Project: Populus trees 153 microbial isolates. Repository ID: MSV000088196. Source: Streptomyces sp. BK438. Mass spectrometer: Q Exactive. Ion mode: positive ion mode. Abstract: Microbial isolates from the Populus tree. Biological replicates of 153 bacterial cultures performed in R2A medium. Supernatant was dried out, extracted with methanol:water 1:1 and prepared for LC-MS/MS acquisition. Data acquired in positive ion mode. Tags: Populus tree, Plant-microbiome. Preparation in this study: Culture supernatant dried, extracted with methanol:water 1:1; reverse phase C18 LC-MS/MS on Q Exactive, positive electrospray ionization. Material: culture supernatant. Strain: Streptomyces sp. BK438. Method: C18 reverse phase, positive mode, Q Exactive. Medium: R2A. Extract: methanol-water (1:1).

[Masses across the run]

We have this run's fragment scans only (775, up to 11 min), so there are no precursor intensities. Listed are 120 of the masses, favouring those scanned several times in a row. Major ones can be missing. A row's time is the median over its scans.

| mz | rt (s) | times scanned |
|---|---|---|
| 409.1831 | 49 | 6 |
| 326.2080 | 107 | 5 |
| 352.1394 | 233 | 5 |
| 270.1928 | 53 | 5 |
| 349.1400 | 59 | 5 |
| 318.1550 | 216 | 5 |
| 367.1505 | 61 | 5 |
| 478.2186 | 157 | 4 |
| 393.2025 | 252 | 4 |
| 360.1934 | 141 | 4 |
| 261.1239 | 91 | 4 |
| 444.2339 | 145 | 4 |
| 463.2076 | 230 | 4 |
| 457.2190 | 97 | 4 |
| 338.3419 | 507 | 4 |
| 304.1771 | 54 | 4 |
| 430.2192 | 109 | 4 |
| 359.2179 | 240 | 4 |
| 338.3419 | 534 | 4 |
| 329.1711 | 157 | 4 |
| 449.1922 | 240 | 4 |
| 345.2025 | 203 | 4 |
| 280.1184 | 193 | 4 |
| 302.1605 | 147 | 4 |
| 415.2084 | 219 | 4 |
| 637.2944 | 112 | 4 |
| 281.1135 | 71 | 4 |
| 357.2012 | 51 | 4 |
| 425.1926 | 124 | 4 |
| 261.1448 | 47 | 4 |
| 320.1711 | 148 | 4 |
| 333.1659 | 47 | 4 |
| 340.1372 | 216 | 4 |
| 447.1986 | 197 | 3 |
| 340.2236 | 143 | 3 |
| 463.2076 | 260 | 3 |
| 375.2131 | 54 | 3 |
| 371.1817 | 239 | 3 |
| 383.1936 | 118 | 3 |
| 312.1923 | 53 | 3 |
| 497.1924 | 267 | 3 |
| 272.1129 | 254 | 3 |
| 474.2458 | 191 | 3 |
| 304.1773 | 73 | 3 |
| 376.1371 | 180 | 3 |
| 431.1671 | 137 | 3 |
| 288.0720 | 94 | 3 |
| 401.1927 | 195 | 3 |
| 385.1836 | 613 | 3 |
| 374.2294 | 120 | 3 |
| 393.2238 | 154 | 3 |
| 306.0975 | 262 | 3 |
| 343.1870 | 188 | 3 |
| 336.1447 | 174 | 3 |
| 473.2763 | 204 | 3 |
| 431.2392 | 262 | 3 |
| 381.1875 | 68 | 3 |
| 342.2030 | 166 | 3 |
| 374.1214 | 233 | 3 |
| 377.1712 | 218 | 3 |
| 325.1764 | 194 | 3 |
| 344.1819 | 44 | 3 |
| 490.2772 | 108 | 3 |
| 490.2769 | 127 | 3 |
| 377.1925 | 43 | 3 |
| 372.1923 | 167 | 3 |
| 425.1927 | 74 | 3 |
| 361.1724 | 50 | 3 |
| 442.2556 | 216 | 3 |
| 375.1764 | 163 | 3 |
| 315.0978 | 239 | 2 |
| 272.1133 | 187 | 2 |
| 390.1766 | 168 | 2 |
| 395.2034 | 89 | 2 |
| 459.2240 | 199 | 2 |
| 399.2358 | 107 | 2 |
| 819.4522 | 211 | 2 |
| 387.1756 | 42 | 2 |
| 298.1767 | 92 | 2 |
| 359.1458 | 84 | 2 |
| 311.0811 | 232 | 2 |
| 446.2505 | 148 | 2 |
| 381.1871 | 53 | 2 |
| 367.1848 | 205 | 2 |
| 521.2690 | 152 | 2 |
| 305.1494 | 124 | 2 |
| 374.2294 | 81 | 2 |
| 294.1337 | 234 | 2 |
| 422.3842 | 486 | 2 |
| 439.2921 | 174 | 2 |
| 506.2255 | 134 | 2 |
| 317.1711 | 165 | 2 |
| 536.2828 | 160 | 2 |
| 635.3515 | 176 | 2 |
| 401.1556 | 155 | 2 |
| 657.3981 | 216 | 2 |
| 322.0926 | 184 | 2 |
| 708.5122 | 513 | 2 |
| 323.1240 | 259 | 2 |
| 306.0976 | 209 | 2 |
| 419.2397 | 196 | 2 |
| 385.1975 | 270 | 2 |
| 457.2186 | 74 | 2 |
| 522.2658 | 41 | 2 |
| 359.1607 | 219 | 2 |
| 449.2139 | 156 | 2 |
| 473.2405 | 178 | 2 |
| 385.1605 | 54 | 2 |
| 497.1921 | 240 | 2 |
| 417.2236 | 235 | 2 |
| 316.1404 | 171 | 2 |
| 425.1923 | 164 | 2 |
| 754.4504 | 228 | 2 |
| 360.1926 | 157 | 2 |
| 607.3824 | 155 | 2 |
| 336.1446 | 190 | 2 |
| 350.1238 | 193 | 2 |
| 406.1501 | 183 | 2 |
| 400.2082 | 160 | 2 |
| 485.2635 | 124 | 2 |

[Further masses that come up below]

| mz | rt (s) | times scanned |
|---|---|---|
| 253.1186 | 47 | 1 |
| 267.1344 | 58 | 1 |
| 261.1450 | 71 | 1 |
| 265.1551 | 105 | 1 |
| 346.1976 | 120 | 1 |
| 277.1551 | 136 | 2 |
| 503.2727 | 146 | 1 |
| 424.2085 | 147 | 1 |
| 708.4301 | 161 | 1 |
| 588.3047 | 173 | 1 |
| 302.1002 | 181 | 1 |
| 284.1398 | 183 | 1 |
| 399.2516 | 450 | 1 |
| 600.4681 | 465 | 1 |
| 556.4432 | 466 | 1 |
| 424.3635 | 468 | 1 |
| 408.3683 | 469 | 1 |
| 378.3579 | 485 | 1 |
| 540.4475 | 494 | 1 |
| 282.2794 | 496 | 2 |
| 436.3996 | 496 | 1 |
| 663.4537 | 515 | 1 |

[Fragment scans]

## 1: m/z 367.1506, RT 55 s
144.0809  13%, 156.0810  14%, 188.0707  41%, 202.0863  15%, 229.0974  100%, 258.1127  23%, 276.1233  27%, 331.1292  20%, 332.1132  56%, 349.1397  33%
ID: Likely 1-beta-D-Glucopyranosyl-L-tryptophan, NC(Cc1cn(C2OC(CO)C(O)C(O)C2O)c2ccccc12)C(=O)O or a close isomer (C17H22N2O7, [M+H]+). Confidence 0.84.
Peaks: m/z 144.0809 C10H10N+; m/z 156.0810 C11H10N+; m/z 188.0707 C11H10NO2+ loss of C6H13NO5; m/z 202.0863 C12H12NO2+ loss of C5H11NO5; m/z 229.0974 C13H13N2O2+ loss of C4H10O5; m/z 258.1127 C15H16NO3+ loss of C2H7NO4; m/z 276.1233 C15H18NO4+ loss of C2H5NO3; m/z 331.1292 C17H19N2O5+ loss of 2 H2O; m/z 332.1132 C17H18NO6+ loss of H2O + NH3; m/z 349.1397 C17H21N2O6+ loss of H2O

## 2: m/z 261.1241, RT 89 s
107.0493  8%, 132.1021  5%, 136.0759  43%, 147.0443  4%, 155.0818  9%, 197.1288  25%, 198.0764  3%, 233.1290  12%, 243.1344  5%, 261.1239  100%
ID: [M+H]+ of C14H16N2O3: cyclo(tyrosyl-prolyl), O=C1NC(Cc2ccc(O)cc2)C(=O)N2CCCC12, or an isomer much like it. Confidence 0.94. Likely class: Carboxylic acids and derivatives.
Structure candidates for C14H16N2O3 [M+H]+, most likely first: 18% cyclo(tyrosyl-prolyl), O=C1NC(Cc2ccc(O)cc2)C(=O)N2CCCC12; 82% something else
Peaks: m/z 107.0493 C7H7O+ loss of C7H10N2O2; m/z 136.0759 C8H10NO+ loss of C6H7NO2; m/z 147.0443 C9H7O2+ loss of C5H10N2O; m/z 155.0818 C7H11N2O2+ loss of C7H6O; m/z 233.1290 C13H17N2O2+ loss of CO; m/z 261.1239 C14H17N2O3+ (precursor)

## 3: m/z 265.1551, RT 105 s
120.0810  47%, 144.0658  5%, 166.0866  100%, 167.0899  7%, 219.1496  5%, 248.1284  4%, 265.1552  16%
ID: Tentatively 2-(5-aminopentanoylamino)-3-phenylpropanoic acid, NCCCCC(=O)NC(Cc1ccccc1)C(=O)O or a related isomer (C14H20N2O3, [M+H]+). Confidence 0.51. Likely class: Carboxylic acids and derivatives.
Structure candidates for C14H20N2O3 [M+H]+, most likely first: 13% 2-(5-aminopentanoylamino)-3-phenylpropanoic acid, NCCCCC(=O)NC(Cc1ccccc1)C(=O)O; 11% 2-(4-aminopentanoylamino)-3-phenylpropanoic acid, CC(N)CCC(=O)NC(Cc1ccccc1)C(=O)O; 4% 2-[(4-amino-2-methylbutanoyl)amino]-3-phenylpropanoic acid, CC(CCN)C(=O)NC(Cc1ccccc1)C(=O)O; 72% something else
Peaks: m/z 144.0658 C6H10NO3+ loss of C8H11N; m/z 166.0866 C9H12NO2+ loss of C5H9NO; m/z 219.1496 C13H19N2O+ loss of CH2O2; m/z 248.1284 C14H18NO3+ loss of NH3; m/z 265.1552 C14H21N2O3+ (precursor)

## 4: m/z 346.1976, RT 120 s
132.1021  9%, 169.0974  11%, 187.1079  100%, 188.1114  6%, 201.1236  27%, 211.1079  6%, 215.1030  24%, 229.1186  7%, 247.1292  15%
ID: Tentatively Ile-Asp-Val, CCC(C)C(N)C(=O)NC(CC(=O)O)C(=O)NC(C(=O)O)C(C)C or a related isomer (C15H27N3O6, [M+H]+). Confidence 0.50. Likely class: Polypeptides.
Peaks: m/z 132.1021 C6H14NO2+; m/z 169.0974 C8H13N2O2+ loss of C7H15NO4; m/z 187.1079 C8H15N2O3+ loss of C7H13NO3; m/z 201.1236 C9H17N2O3+ loss of C6H11NO3; m/z 211.1079 C10H15N2O3+ loss of C5H13NO3; m/z 215.1030 C9H15N2O4+ loss of C6H13NO2; m/z 229.1186 C10H17N2O4+ loss of C5H11NO2; m/z 247.1292 C10H19N2O5+ loss of C5H9NO

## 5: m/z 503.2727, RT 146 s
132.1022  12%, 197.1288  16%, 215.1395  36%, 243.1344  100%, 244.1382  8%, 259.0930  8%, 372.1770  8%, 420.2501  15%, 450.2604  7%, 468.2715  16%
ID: Tentatively CC(C)CC(N)C(=O)NC(CCC(=O)O)C(=O)NC(CCC(=O)O)C(=O)NC(CC(C)C)C(=O)O or a related isomer (C22H38N4O9, [M+H]+). Confidence 0.51. Likely class: Polypeptides.
Structure candidates for C22H38N4O9 [M+H]+, most likely first: 15% CC(C)CC(N)C(=O)NC(CCC(=O)O)C(=O)NC(CCC(=O)O)C(=O)NC(CC(C)C)C(=O)O; 85% something else
Peaks: m/z 132.1022 C6H14NO2+; m/z 197.1288 C10H17N2O2+; m/z 215.1395 C10H19N2O3+; m/z 243.1344 C11H19N2O4+; m/z 259.0930 C10H15N2O6+; m/z 372.1770 C16H26N3O7+ loss of C6H13NO2

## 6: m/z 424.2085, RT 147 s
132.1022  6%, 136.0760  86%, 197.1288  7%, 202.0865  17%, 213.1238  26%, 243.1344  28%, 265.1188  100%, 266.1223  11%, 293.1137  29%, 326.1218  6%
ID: Tentatively Tyr-Leu-Glu, CC(C)CC(NC(=O)C(N)Cc1ccc(O)cc1)C(=O)NC(CCC(=O)O)C(=O)O or a related isomer (C20H29N3O7, [M+H]+). Confidence 0.51.
Peaks: m/z 132.1022 C6H14NO2+; m/z 136.0760 C8H10NO+; m/z 197.1288 C10H17N2O2+; m/z 202.0865 C12H12NO2+; m/z 213.1238 C10H17N2O3+; m/z 243.1344 C11H19N2O4+ loss of C9H11NO3; m/z 265.1188 C13H17N2O4+ loss of C7H13NO3; m/z 293.1137 C14H17N2O5+ loss of C6H13NO2

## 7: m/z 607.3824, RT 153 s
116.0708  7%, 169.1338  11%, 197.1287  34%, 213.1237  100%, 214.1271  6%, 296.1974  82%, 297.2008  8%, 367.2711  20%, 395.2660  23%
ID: Tentatively CC(C)C(NC(=O)C1CCCN1)C(=O)NC(C(=O)NC(C(=O)N1CCCC1C(=O)N1CCCC1C(=O)O)C(C)C)C(C)C or a related isomer (C30H50N6O7, [M+H]+). Confidence 0.65. Likely class: Polypeptides.
Peaks: m/z 116.0708 C5H10NO2+; m/z 169.1338 C9H17N2O+; m/z 197.1287 C10H17N2O2+; m/z 213.1237 C10H17N2O3+; m/z 296.1974 C15H26N3O3+; m/z 367.2711 C19H35N4O3+; m/z 395.2660 C20H35N4O4+

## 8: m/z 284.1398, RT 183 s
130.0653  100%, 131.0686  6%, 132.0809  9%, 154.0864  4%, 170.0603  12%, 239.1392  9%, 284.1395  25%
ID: Putatively cyclo(L-Trp-L-Pro) (C16H17N3O2, [M+H]+): O=C1NC(Cc2c[nH]c3ccccc23)C(=O)N2CCCC12.
Peaks: m/z 130.0653 C9H8N+ indolylmethyl (quinolinium); m/z 132.0809 C9H10N+ (piece *Cc1c[nH]c2ccccc12); m/z 170.0603 C11H8NO+ loss of C5H10N2O; m/z 284.1395 C16H18N3O2+ (precursor)

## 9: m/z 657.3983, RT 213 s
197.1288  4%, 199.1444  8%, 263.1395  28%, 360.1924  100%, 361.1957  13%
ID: Likely CC(C)C(N)C(=O)NC(C(=O)NC(C(=O)N1CCCC1C(=O)N1CCCC1C(=O)NC(Cc1ccccc1)C(=O)O)C(C)C)C(C)C or a close isomer (C34H52N6O7, [M+H]+). Confidence 0.72. Likely class: Polypeptides.
Peaks: m/z 197.1288 C10H17N2O2+; m/z 199.1444 C10H19N2O2+; m/z 263.1395 C14H19N2O3+; m/z 360.1924 C19H26N3O4+

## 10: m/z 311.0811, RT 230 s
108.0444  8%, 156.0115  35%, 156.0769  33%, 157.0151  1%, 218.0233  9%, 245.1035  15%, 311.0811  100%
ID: Sulfadimethoxine, C12H14N4O4S, [M+H]+, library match (level 2). SMILES c1(OC)nc(NS(=O)(=O)c2ccc(N)cc2)cc(OC)n1.
Peaks: m/z 108.0444 C6H6NO+; m/z 156.0115 C6H6NO2S+ (piece *S(=O)(=O)c1ccc(N)cc1); m/z 156.0769 C6H10N3O2+ (piece *Nc1cc(OC)nc(OC)n1); m/z 218.0233 C6H8N3O4S+ (piece *S(=O)(=O)Nc1cc(OC)nc(OC)n1); m/z 245.1035 C12H13N4O2+ loss of H2O2S; m/z 311.0811 C12H15N4O4S+ (precursor)

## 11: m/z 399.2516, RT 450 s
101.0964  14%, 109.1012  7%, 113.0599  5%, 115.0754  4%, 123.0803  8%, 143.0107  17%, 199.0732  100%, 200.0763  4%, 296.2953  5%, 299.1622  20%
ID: Likely Tri(butoxyethyl)phosphate, CCCCOCCOP(=O)(OCCOCCCC)OCCOCCCC (C18H39O7P, [M+H]+). Confidence 0.88.
Structure candidates for C18H39O7P [M+H]+, most likely first: 88% Tri(butoxyethyl)phosphate, CCCCOCCOP(=O)(OCCOCCCC)OCCOCCCC; 12% something else
Peaks: m/z 101.0964 C6H13O+ (piece *CCOCCCC); m/z 109.1012 C8H13+; m/z 113.0599 C6H9O2+; m/z 115.0754 C6H11O2+; m/z 123.0803 C8H11O+; m/z 143.0107 C2H8O5P+; m/z 199.0732 C6H16O5P+; m/z 299.1622 C12H28O6P+ (piece *OP(=O)(OCCOCCCC)OCCOCCCC)

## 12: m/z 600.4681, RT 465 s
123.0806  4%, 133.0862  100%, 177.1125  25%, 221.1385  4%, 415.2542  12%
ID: Likely Polidocanol, CCCCCCCCCCCCOCCOCCOCCOCCOCCOCCOCCOCCOCCO or a close isomer (C30H62O10, [M+NH4]+). Confidence 0.76. Likely class: Organooxygen compounds.
Peaks: m/z 123.0806 C8H11O+; m/z 133.0862 C6H13O3+; m/z 177.1125 C8H17O4+; m/z 221.1385 C10H21O5+; m/z 415.2542 C18H39O10+ loss of C12H27N

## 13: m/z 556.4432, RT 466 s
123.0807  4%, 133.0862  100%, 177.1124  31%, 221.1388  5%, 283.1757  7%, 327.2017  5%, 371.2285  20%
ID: Tentatively Octaethylene glycol monododecyl ether, CCCCCCCCCCCCOCCOCCOCCOCCOCCOCCOCCOCCO or a related isomer (C28H58O9, [M+NH4]+). Confidence 0.67.
Peaks: m/z 123.0807 C8H11O+; m/z 133.0862 C6H13O3+; m/z 177.1124 C8H17O4+; m/z 221.1388 C10H21O5+; m/z 283.1757 C12H27O7+; m/z 327.2017 C14H31O8+; m/z 371.2285 C16H35O9+ loss of C12H27N

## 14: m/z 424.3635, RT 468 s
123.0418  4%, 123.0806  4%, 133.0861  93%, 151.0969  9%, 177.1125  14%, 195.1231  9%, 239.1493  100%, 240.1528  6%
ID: Likely Laureth-5, CCCCCCCCCCCCOCCOCCOCCOCCOCCO or a close isomer (C22H46O6, [M+NH4]+). Confidence 0.79. Likely class: Organooxygen compounds.
Structure candidates for C22H46O6 [M+NH4]+, most likely first: 44% Laureth-5, CCCCCCCCCCCCOCCOCCOCCOCCOCCO; 17% CCCCCCCCCCC(C)OCCOCCOCCOCCOCCO; 4% CCCCCCCCCC(CC)OCCOCCOCCOCCOCCO; 3% CCCCCCCC(CCCC)OCCOCCOCCOCCOCCO; 32% something else
Peaks: m/z 123.0806 C8H11O+; m/z 151.0969 C6H15O4+; m/z 195.1231 C8H19O5+; m/z 239.1493 C10H23O6+ loss of C12H27N

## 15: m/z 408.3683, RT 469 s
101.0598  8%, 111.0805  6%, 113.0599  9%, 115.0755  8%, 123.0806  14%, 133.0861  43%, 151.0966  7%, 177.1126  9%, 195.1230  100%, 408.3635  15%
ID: Tentatively 2-[2-[2-(2-tetradecoxyethoxy)ethoxy]ethoxy]ethanol, CCCCCCCCCCCCCCOCCOCCOCCOCCO or a related isomer (C22H46O5, [M+NH4]+). Confidence 0.68.
Peaks: m/z 101.0598 C5H9O2+; m/z 111.0805 C7H11O+; m/z 113.0599 C6H9O2+; m/z 115.0755 C6H11O2+; m/z 123.0806 C8H11O+; m/z 151.0966 C6H15O4+; m/z 195.1230 C8H19O5+

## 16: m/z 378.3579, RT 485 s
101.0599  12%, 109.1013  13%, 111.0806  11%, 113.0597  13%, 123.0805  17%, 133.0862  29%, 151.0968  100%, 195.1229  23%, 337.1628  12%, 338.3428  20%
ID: Tentatively 2-[2-(2-pentadecoxyethoxy)ethoxy]ethanol, CCCCCCCCCCCCCCCOCCOCCOCCO or a related isomer (C21H44O4, [M+NH4]+). Confidence 0.53.
Peaks: m/z 101.0599 C5H9O2+; m/z 109.1013 C8H13+; m/z 111.0806 C7H11O+; m/z 113.0597 C6H9O2+; m/z 123.0805 C8H11O+; m/z 151.0968 C6H15O4+

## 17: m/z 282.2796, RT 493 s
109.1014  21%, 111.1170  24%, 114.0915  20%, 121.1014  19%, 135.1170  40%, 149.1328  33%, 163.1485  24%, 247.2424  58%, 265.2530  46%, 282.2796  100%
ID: A weak lead: FA 18:1 amide, C18H35NO, [M+H]+. Confidence 0.52.
Peaks: m/z 109.1014 C8H13+ loss of C10H23NO; m/z 111.1170 C8H15+ loss of C10H21NO; m/z 114.0915 C6H12NO+ loss of C12H24; m/z 121.1014 C9H13+; m/z 135.1170 C10H15+; m/z 149.1328 C11H17+; m/z 247.2424 C18H31+ loss of H2O + NH3; m/z 265.2530 C18H33O+ loss of NH3; m/z 282.2796 C18H36NO+ (precursor)

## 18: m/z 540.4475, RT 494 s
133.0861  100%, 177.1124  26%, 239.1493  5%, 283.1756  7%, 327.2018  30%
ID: Tentatively CCCCCCCCCCCCCCOCCOCCOCCOCCOCCOCCOCCO or a related isomer (C28H58O8, [M+NH4]+). Confidence 0.51. Likely class: Organooxygen compounds.
Peaks: m/z 239.1493 C10H23O6+; m/z 283.1756 C12H27O7+; m/z 327.2018 C14H31O8+

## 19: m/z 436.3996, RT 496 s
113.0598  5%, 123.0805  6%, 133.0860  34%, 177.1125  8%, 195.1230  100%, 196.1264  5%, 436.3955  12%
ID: Tentatively 2-[2-[2-(2-hexadecoxyethoxy)ethoxy]ethoxy]ethanol, CCCCCCCCCCCCCCCCOCCOCCOCCOCCO or a related isomer (C24H50O5, [M+NH4]+). Confidence 0.68.
Peaks: m/z 113.0598 C6H9O2+; m/z 123.0805 C8H11O+; m/z 195.1230 C8H19O5+; m/z 436.3955 C24H54NO5+ (precursor)

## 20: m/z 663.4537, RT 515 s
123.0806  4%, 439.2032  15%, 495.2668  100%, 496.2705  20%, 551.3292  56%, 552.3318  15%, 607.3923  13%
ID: Likely Tris(2,4-di-tert-butylphenyl)phosphate, CC(C)(C)c1ccc(OP(=O)(Oc2ccc(C(C)(C)C)cc2C(C)(C)C)Oc2ccc(C(C)(C)C)cc2C(C)(C)C)c(C(C)(C)C)c1 (C42H63O4P, [M+H]+). Confidence 0.83. Likely class: Organic phosphoric acids and derivatives.
Structure candidates for C42H63O4P [M+H]+, most likely first: 83% Tris(2,4-di-tert-butylphenyl)phosphate, CC(C)(C)c1ccc(OP(=O)(Oc2ccc(C(C)(C)C)cc2C(C)(C)C)Oc2ccc(C(C)(C)C)cc2C(C)(C)C)c(C(C)(C)C)c1; 17% something else
Peaks: m/z 123.0806 C8H11O+; m/z 439.2032 C26H32O4P+; m/z 495.2668 C30H40O4P+ loss of C12H24; m/z 551.3292 C34H48O4P+ loss of C8H16; m/z 607.3923 C38H56O4P+ loss of C4H8

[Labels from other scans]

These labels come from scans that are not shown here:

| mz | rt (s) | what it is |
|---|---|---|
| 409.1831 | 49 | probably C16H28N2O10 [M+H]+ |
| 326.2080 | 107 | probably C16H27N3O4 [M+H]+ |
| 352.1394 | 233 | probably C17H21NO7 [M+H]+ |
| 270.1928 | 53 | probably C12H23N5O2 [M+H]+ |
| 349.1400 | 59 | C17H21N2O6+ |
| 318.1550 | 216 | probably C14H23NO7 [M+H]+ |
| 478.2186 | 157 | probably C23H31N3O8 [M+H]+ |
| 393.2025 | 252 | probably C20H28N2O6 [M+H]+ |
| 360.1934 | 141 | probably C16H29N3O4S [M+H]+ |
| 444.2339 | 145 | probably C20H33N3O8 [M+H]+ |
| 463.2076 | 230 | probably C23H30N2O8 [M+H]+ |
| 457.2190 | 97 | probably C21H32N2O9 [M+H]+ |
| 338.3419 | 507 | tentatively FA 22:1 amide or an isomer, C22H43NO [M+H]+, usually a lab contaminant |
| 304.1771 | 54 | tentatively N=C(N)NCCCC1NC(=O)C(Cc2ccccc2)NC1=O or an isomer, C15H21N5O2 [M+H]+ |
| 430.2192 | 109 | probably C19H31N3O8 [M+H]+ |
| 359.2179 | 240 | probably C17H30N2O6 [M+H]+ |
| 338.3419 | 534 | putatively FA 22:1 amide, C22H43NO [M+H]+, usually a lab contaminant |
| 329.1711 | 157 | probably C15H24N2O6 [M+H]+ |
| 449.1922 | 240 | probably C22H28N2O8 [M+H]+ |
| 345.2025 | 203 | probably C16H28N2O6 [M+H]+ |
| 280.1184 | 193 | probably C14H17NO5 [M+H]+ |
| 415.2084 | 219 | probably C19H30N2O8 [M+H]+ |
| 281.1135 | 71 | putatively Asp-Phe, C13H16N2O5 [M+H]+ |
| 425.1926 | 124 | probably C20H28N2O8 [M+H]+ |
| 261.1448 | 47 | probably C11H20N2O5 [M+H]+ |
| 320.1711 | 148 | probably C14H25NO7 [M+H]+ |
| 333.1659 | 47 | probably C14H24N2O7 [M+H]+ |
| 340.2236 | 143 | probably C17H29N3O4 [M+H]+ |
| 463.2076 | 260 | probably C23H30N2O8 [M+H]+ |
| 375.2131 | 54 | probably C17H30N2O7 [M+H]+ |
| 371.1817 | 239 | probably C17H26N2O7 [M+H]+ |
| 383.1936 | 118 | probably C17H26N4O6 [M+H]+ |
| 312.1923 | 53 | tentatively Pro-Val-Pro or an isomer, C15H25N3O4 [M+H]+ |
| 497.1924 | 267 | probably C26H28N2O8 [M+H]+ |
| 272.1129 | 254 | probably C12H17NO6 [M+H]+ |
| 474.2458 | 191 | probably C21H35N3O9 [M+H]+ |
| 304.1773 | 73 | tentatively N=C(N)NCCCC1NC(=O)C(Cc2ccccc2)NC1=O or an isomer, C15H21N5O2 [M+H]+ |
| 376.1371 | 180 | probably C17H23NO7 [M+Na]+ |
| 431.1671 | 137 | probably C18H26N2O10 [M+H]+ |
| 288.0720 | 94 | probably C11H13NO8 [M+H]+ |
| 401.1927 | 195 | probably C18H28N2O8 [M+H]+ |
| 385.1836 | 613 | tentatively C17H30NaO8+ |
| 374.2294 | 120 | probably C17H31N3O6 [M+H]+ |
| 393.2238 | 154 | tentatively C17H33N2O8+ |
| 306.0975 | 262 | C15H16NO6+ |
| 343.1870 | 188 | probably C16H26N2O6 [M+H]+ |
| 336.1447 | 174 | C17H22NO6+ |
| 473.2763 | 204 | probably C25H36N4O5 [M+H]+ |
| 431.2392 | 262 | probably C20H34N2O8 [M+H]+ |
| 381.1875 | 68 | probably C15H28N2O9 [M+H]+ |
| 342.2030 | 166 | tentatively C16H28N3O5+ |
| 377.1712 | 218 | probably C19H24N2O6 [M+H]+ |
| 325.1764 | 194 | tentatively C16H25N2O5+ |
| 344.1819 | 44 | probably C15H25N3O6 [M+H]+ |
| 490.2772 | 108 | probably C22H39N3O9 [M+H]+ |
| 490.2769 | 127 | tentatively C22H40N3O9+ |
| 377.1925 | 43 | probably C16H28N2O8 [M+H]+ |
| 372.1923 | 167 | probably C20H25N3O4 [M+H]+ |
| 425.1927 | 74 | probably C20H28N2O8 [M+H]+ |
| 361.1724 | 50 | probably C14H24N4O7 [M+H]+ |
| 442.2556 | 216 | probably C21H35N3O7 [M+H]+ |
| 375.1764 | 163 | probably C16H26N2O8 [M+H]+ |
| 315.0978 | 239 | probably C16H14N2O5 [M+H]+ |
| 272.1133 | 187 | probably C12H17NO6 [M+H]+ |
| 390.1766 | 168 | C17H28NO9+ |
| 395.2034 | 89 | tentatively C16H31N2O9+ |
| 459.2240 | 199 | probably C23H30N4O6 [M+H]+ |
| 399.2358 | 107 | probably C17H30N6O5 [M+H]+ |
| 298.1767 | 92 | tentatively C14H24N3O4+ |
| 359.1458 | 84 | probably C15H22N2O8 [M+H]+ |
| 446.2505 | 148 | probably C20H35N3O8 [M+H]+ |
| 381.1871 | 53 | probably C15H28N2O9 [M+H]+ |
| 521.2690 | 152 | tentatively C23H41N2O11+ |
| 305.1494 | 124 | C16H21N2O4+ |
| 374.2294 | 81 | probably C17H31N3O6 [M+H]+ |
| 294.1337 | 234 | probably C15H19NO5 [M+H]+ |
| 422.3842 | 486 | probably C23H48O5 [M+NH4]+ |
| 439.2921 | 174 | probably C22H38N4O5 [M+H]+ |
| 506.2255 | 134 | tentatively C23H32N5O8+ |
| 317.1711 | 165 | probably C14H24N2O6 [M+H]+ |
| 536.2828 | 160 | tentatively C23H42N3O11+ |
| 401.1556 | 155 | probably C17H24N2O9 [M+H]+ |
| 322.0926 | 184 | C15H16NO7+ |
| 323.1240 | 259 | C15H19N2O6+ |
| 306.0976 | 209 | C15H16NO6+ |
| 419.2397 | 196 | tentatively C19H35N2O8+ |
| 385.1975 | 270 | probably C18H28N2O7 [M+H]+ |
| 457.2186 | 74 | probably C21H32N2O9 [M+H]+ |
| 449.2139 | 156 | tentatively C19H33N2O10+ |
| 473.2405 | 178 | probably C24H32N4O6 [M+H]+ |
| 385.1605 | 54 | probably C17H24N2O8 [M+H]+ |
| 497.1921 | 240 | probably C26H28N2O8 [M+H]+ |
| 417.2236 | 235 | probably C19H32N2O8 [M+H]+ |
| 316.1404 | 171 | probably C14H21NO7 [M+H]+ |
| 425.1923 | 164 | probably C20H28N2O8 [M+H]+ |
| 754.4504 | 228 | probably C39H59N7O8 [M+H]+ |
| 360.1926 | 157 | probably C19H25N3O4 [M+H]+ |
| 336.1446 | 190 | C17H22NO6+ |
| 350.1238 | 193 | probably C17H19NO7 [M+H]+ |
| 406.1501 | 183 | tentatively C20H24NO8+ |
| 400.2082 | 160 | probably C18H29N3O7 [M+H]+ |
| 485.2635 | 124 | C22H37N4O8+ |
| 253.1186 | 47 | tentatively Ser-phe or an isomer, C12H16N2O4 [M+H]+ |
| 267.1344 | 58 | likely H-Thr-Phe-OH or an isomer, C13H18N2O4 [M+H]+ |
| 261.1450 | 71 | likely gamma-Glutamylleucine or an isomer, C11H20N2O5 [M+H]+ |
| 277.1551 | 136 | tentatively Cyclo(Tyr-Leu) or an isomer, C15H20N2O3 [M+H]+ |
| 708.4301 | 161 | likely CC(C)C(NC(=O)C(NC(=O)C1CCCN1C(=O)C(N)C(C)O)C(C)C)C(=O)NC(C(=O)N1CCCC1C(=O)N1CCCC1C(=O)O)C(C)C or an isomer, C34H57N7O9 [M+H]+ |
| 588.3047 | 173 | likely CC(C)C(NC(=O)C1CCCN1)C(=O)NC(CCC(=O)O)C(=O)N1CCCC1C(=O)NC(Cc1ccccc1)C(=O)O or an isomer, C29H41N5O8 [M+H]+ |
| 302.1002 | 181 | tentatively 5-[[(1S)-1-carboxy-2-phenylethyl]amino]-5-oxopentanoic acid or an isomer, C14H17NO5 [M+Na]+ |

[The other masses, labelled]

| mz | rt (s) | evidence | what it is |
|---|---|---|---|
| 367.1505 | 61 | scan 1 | likely 1-beta-D-Glucopyranosyl-L-tryptophan or an isomer, C17H22N2O7 [M+H]+ |
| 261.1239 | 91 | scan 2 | cyclo(tyrosyl-prolyl) or an isomer, C14H16N2O3 [M+H]+ |
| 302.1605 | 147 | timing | probably [M+H-H2O]+ of the molecule that gives 320.1711 (C14H25NO7) |
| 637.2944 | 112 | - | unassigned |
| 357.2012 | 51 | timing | probably [M+H-H2O]+ of the molecule that gives 375.2131 (C17H30N2O7) |
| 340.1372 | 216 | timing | probably [M+Na]+ of the molecule that gives 318.1550 (C14H23NO7) |
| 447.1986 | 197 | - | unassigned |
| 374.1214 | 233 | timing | probably [M+Na]+ of the molecule that gives 352.1394 (C17H21NO7) |
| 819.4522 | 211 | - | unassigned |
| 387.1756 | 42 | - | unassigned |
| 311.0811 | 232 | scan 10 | putatively Sulfadimethoxine, C12H14N4O4S [M+H]+, often an added standard |
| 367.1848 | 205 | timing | probably [M+Na]+ of the molecule that gives 345.2025 (C16H28N2O6) |
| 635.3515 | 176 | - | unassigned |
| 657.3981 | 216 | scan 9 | likely CC(C)C(N)C(=O)NC(C(=O)NC(C(=O)N1CCCC1C(=O)N1CCCC1C(=O)NC(Cc1ccccc1)C(=O)O)C(C)C)C(C)C or an isomer, C34H52N6O7 [M+H]+ |
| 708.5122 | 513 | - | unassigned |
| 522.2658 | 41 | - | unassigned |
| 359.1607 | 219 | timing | probably [M+H-H2O]+ of the molecule that gives 377.1712 (C19H24N2O6) |
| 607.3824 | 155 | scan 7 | tentatively CC(C)C(NC(=O)C1CCCN1)C(=O)NC(C(=O)NC(C(=O)N1CCCC1C(=O)N1CCCC1C(=O)O)C(C)C)C(C)C or an isomer, C30H50N6O7 [M+H]+ |
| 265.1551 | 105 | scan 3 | tentatively 2-(5-aminopentanoylamino)-3-phenylpropanoic acid or an isomer, C14H20N2O3 [M+H]+ |
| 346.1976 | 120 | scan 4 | tentatively Ile-Asp-Val or an isomer, C15H27N3O6 [M+H]+ |
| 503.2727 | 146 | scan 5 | tentatively CC(C)CC(N)C(=O)NC(CCC(=O)O)C(=O)NC(CCC(=O)O)C(=O)NC(CC(C)C)C(=O)O or an isomer, C22H38N4O9 [M+H]+ |
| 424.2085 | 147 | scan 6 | tentatively Tyr-Leu-Glu or an isomer, C20H29N3O7 [M+H]+ |
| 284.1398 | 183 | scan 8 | putatively cyclo(L-Trp-L-Pro), C16H17N3O2 [M+H]+ |
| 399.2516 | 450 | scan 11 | likely Tri(butoxyethyl)phosphate, C18H39O7P [M+H]+, usually a lab contaminant |
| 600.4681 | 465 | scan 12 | likely Polidocanol or an isomer, C30H62O10 [M+NH4]+, usually a lab contaminant |
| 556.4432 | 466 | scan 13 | tentatively Octaethylene glycol monododecyl ether or an isomer, C28H58O9 [M+NH4]+, usually a lab contaminant |
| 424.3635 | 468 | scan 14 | likely Laureth-5 or an isomer, C22H46O6 [M+NH4]+, usually a lab contaminant |
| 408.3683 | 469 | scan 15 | tentatively 2-[2-[2-(2-tetradecoxyethoxy)ethoxy]ethoxy]ethanol or an isomer, C22H46O5 [M+NH4]+, usually a lab contaminant |
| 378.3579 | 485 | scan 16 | tentatively 2-[2-(2-pentadecoxyethoxy)ethoxy]ethanol or an isomer, C21H44O4 [M+NH4]+, usually a lab contaminant |
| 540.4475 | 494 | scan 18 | tentatively CCCCCCCCCCCCCCOCCOCCOCCOCCOCCOCCOCCO or an isomer, C28H58O8 [M+NH4]+, usually a lab contaminant |
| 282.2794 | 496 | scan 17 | tentatively FA 18:1 amide, C18H35NO [M+H]+, usually a lab contaminant |
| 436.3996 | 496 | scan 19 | tentatively 2-[2-[2-(2-hexadecoxyethoxy)ethoxy]ethoxy]ethanol or an isomer, C24H50O5 [M+NH4]+, usually a lab contaminant |
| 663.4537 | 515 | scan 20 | likely Tris(2,4-di-tert-butylphenyl)phosphate, C42H63O4P [M+H]+, usually a lab contaminant |

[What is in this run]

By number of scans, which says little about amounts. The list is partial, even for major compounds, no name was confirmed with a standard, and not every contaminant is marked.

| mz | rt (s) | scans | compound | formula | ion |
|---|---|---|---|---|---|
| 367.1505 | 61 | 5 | likely 1-beta-D-Glucopyranosyl-L-tryptophan or an isomer | C17H22N2O7 | [M+H]+ |
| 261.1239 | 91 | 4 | cyclo(tyrosyl-prolyl) or an isomer | C14H16N2O3 | [M+H]+ |
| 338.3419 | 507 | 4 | tentatively FA 22:1 amide or an isomer, usually a lab contaminant | C22H43NO | [M+H]+ |
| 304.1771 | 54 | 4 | tentatively N=C(N)NCCCC1NC(=O)C(Cc2ccccc2)NC1=O or an isomer | C15H21N5O2 | [M+H]+ |
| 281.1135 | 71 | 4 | putatively Asp-Phe | C13H16N2O5 | [M+H]+ |
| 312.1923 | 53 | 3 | tentatively Pro-Val-Pro or an isomer | C15H25N3O4 | [M+H]+ |
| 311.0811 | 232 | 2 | putatively Sulfadimethoxine, often an added standard | C12H14N4O4S | [M+H]+ |
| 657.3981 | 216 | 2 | likely CC(C)C(N)C(=O)NC(C(=O)NC(C(=O)N1CCCC1C(=O)N1CCCC1C(=O)NC(Cc1ccccc1)C(=O)O)C(C)C)C(C)C or an isomer | C34H52N6O7 | [M+H]+ |
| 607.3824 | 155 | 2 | tentatively CC(C)C(NC(=O)C1CCCN1)C(=O)NC(C(=O)NC(C(=O)N1CCCC1C(=O)N1CCCC1C(=O)O)C(C)C)C(C)C or an isomer | C30H50N6O7 | [M+H]+ |
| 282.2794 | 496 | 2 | tentatively FA 18:1 amide, usually a lab contaminant | C18H35NO | [M+H]+ |
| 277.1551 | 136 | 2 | tentatively Cyclo(Tyr-Leu) or an isomer | C15H20N2O3 | [M+H]+ |
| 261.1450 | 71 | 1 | likely gamma-Glutamylleucine or an isomer | C11H20N2O5 | [M+H]+ |
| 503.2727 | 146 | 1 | tentatively CC(C)CC(N)C(=O)NC(CCC(=O)O)C(=O)NC(CCC(=O)O)C(=O)NC(CC(C)C)C(=O)O or an isomer | C22H38N4O9 | [M+H]+ |
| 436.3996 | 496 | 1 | tentatively 2-[2-[2-(2-hexadecoxyethoxy)ethoxy]ethoxy]ethanol or an isomer, usually a lab contaminant | C24H50O5 | [M+NH4]+ |
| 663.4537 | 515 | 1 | likely Tris(2,4-di-tert-butylphenyl)phosphate, usually a lab contaminant | C42H63O4P | [M+H]+ |
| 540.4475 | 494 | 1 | tentatively CCCCCCCCCCCCCCOCCOCCOCCOCCOCCOCCOCCO or an isomer, usually a lab contaminant | C28H58O8 | [M+NH4]+ |
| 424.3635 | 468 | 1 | likely Laureth-5 or an isomer, usually a lab contaminant | C22H46O6 | [M+NH4]+ |
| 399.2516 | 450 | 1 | likely Tri(butoxyethyl)phosphate, usually a lab contaminant | C18H39O7P | [M+H]+ |
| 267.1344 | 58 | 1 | likely H-Thr-Phe-OH or an isomer | C13H18N2O4 | [M+H]+ |
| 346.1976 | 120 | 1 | tentatively Ile-Asp-Val or an isomer | C15H27N3O6 | [M+H]+ |
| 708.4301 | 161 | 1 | likely CC(C)C(NC(=O)C(NC(=O)C1CCCN1C(=O)C(N)C(C)O)C(C)C)C(=O)NC(C(=O)N1CCCC1C(=O)N1CCCC1C(=O)O)C(C)C or an isomer | C34H57N7O9 | [M+H]+ |
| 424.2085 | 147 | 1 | tentatively Tyr-Leu-Glu or an isomer | C20H29N3O7 | [M+H]+ |
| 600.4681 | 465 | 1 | likely Polidocanol or an isomer, usually a lab contaminant | C30H62O10 | [M+NH4]+ |
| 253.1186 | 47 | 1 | tentatively Ser-phe or an isomer | C12H16N2O4 | [M+H]+ |
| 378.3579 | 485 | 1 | tentatively 2-[2-(2-pentadecoxyethoxy)ethoxy]ethanol or an isomer, usually a lab contaminant | C21H44O4 | [M+NH4]+ |
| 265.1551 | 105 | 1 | tentatively 2-(5-aminopentanoylamino)-3-phenylpropanoic acid or an isomer | C14H20N2O3 | [M+H]+ |
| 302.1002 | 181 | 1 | tentatively 5-[[(1S)-1-carboxy-2-phenylethyl]amino]-5-oxopentanoic acid or an isomer | C14H17NO5 | [M+Na]+ |
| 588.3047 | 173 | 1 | likely CC(C)C(NC(=O)C1CCCN1)C(=O)NC(CCC(=O)O)C(=O)N1CCCC1C(=O)NC(Cc1ccccc1)C(=O)O or an isomer | C29H41N5O8 | [M+H]+ |
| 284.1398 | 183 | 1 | putatively cyclo(L-Trp-L-Pro) | C16H17N3O2 | [M+H]+ |
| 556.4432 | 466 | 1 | tentatively Octaethylene glycol monododecyl ether or an isomer, usually a lab contaminant | C28H58O9 | [M+NH4]+ |
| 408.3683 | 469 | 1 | tentatively 2-[2-[2-(2-tetradecoxyethoxy)ethoxy]ethoxy]ethanol or an isomer, usually a lab contaminant | C22H46O5 | [M+NH4]+ |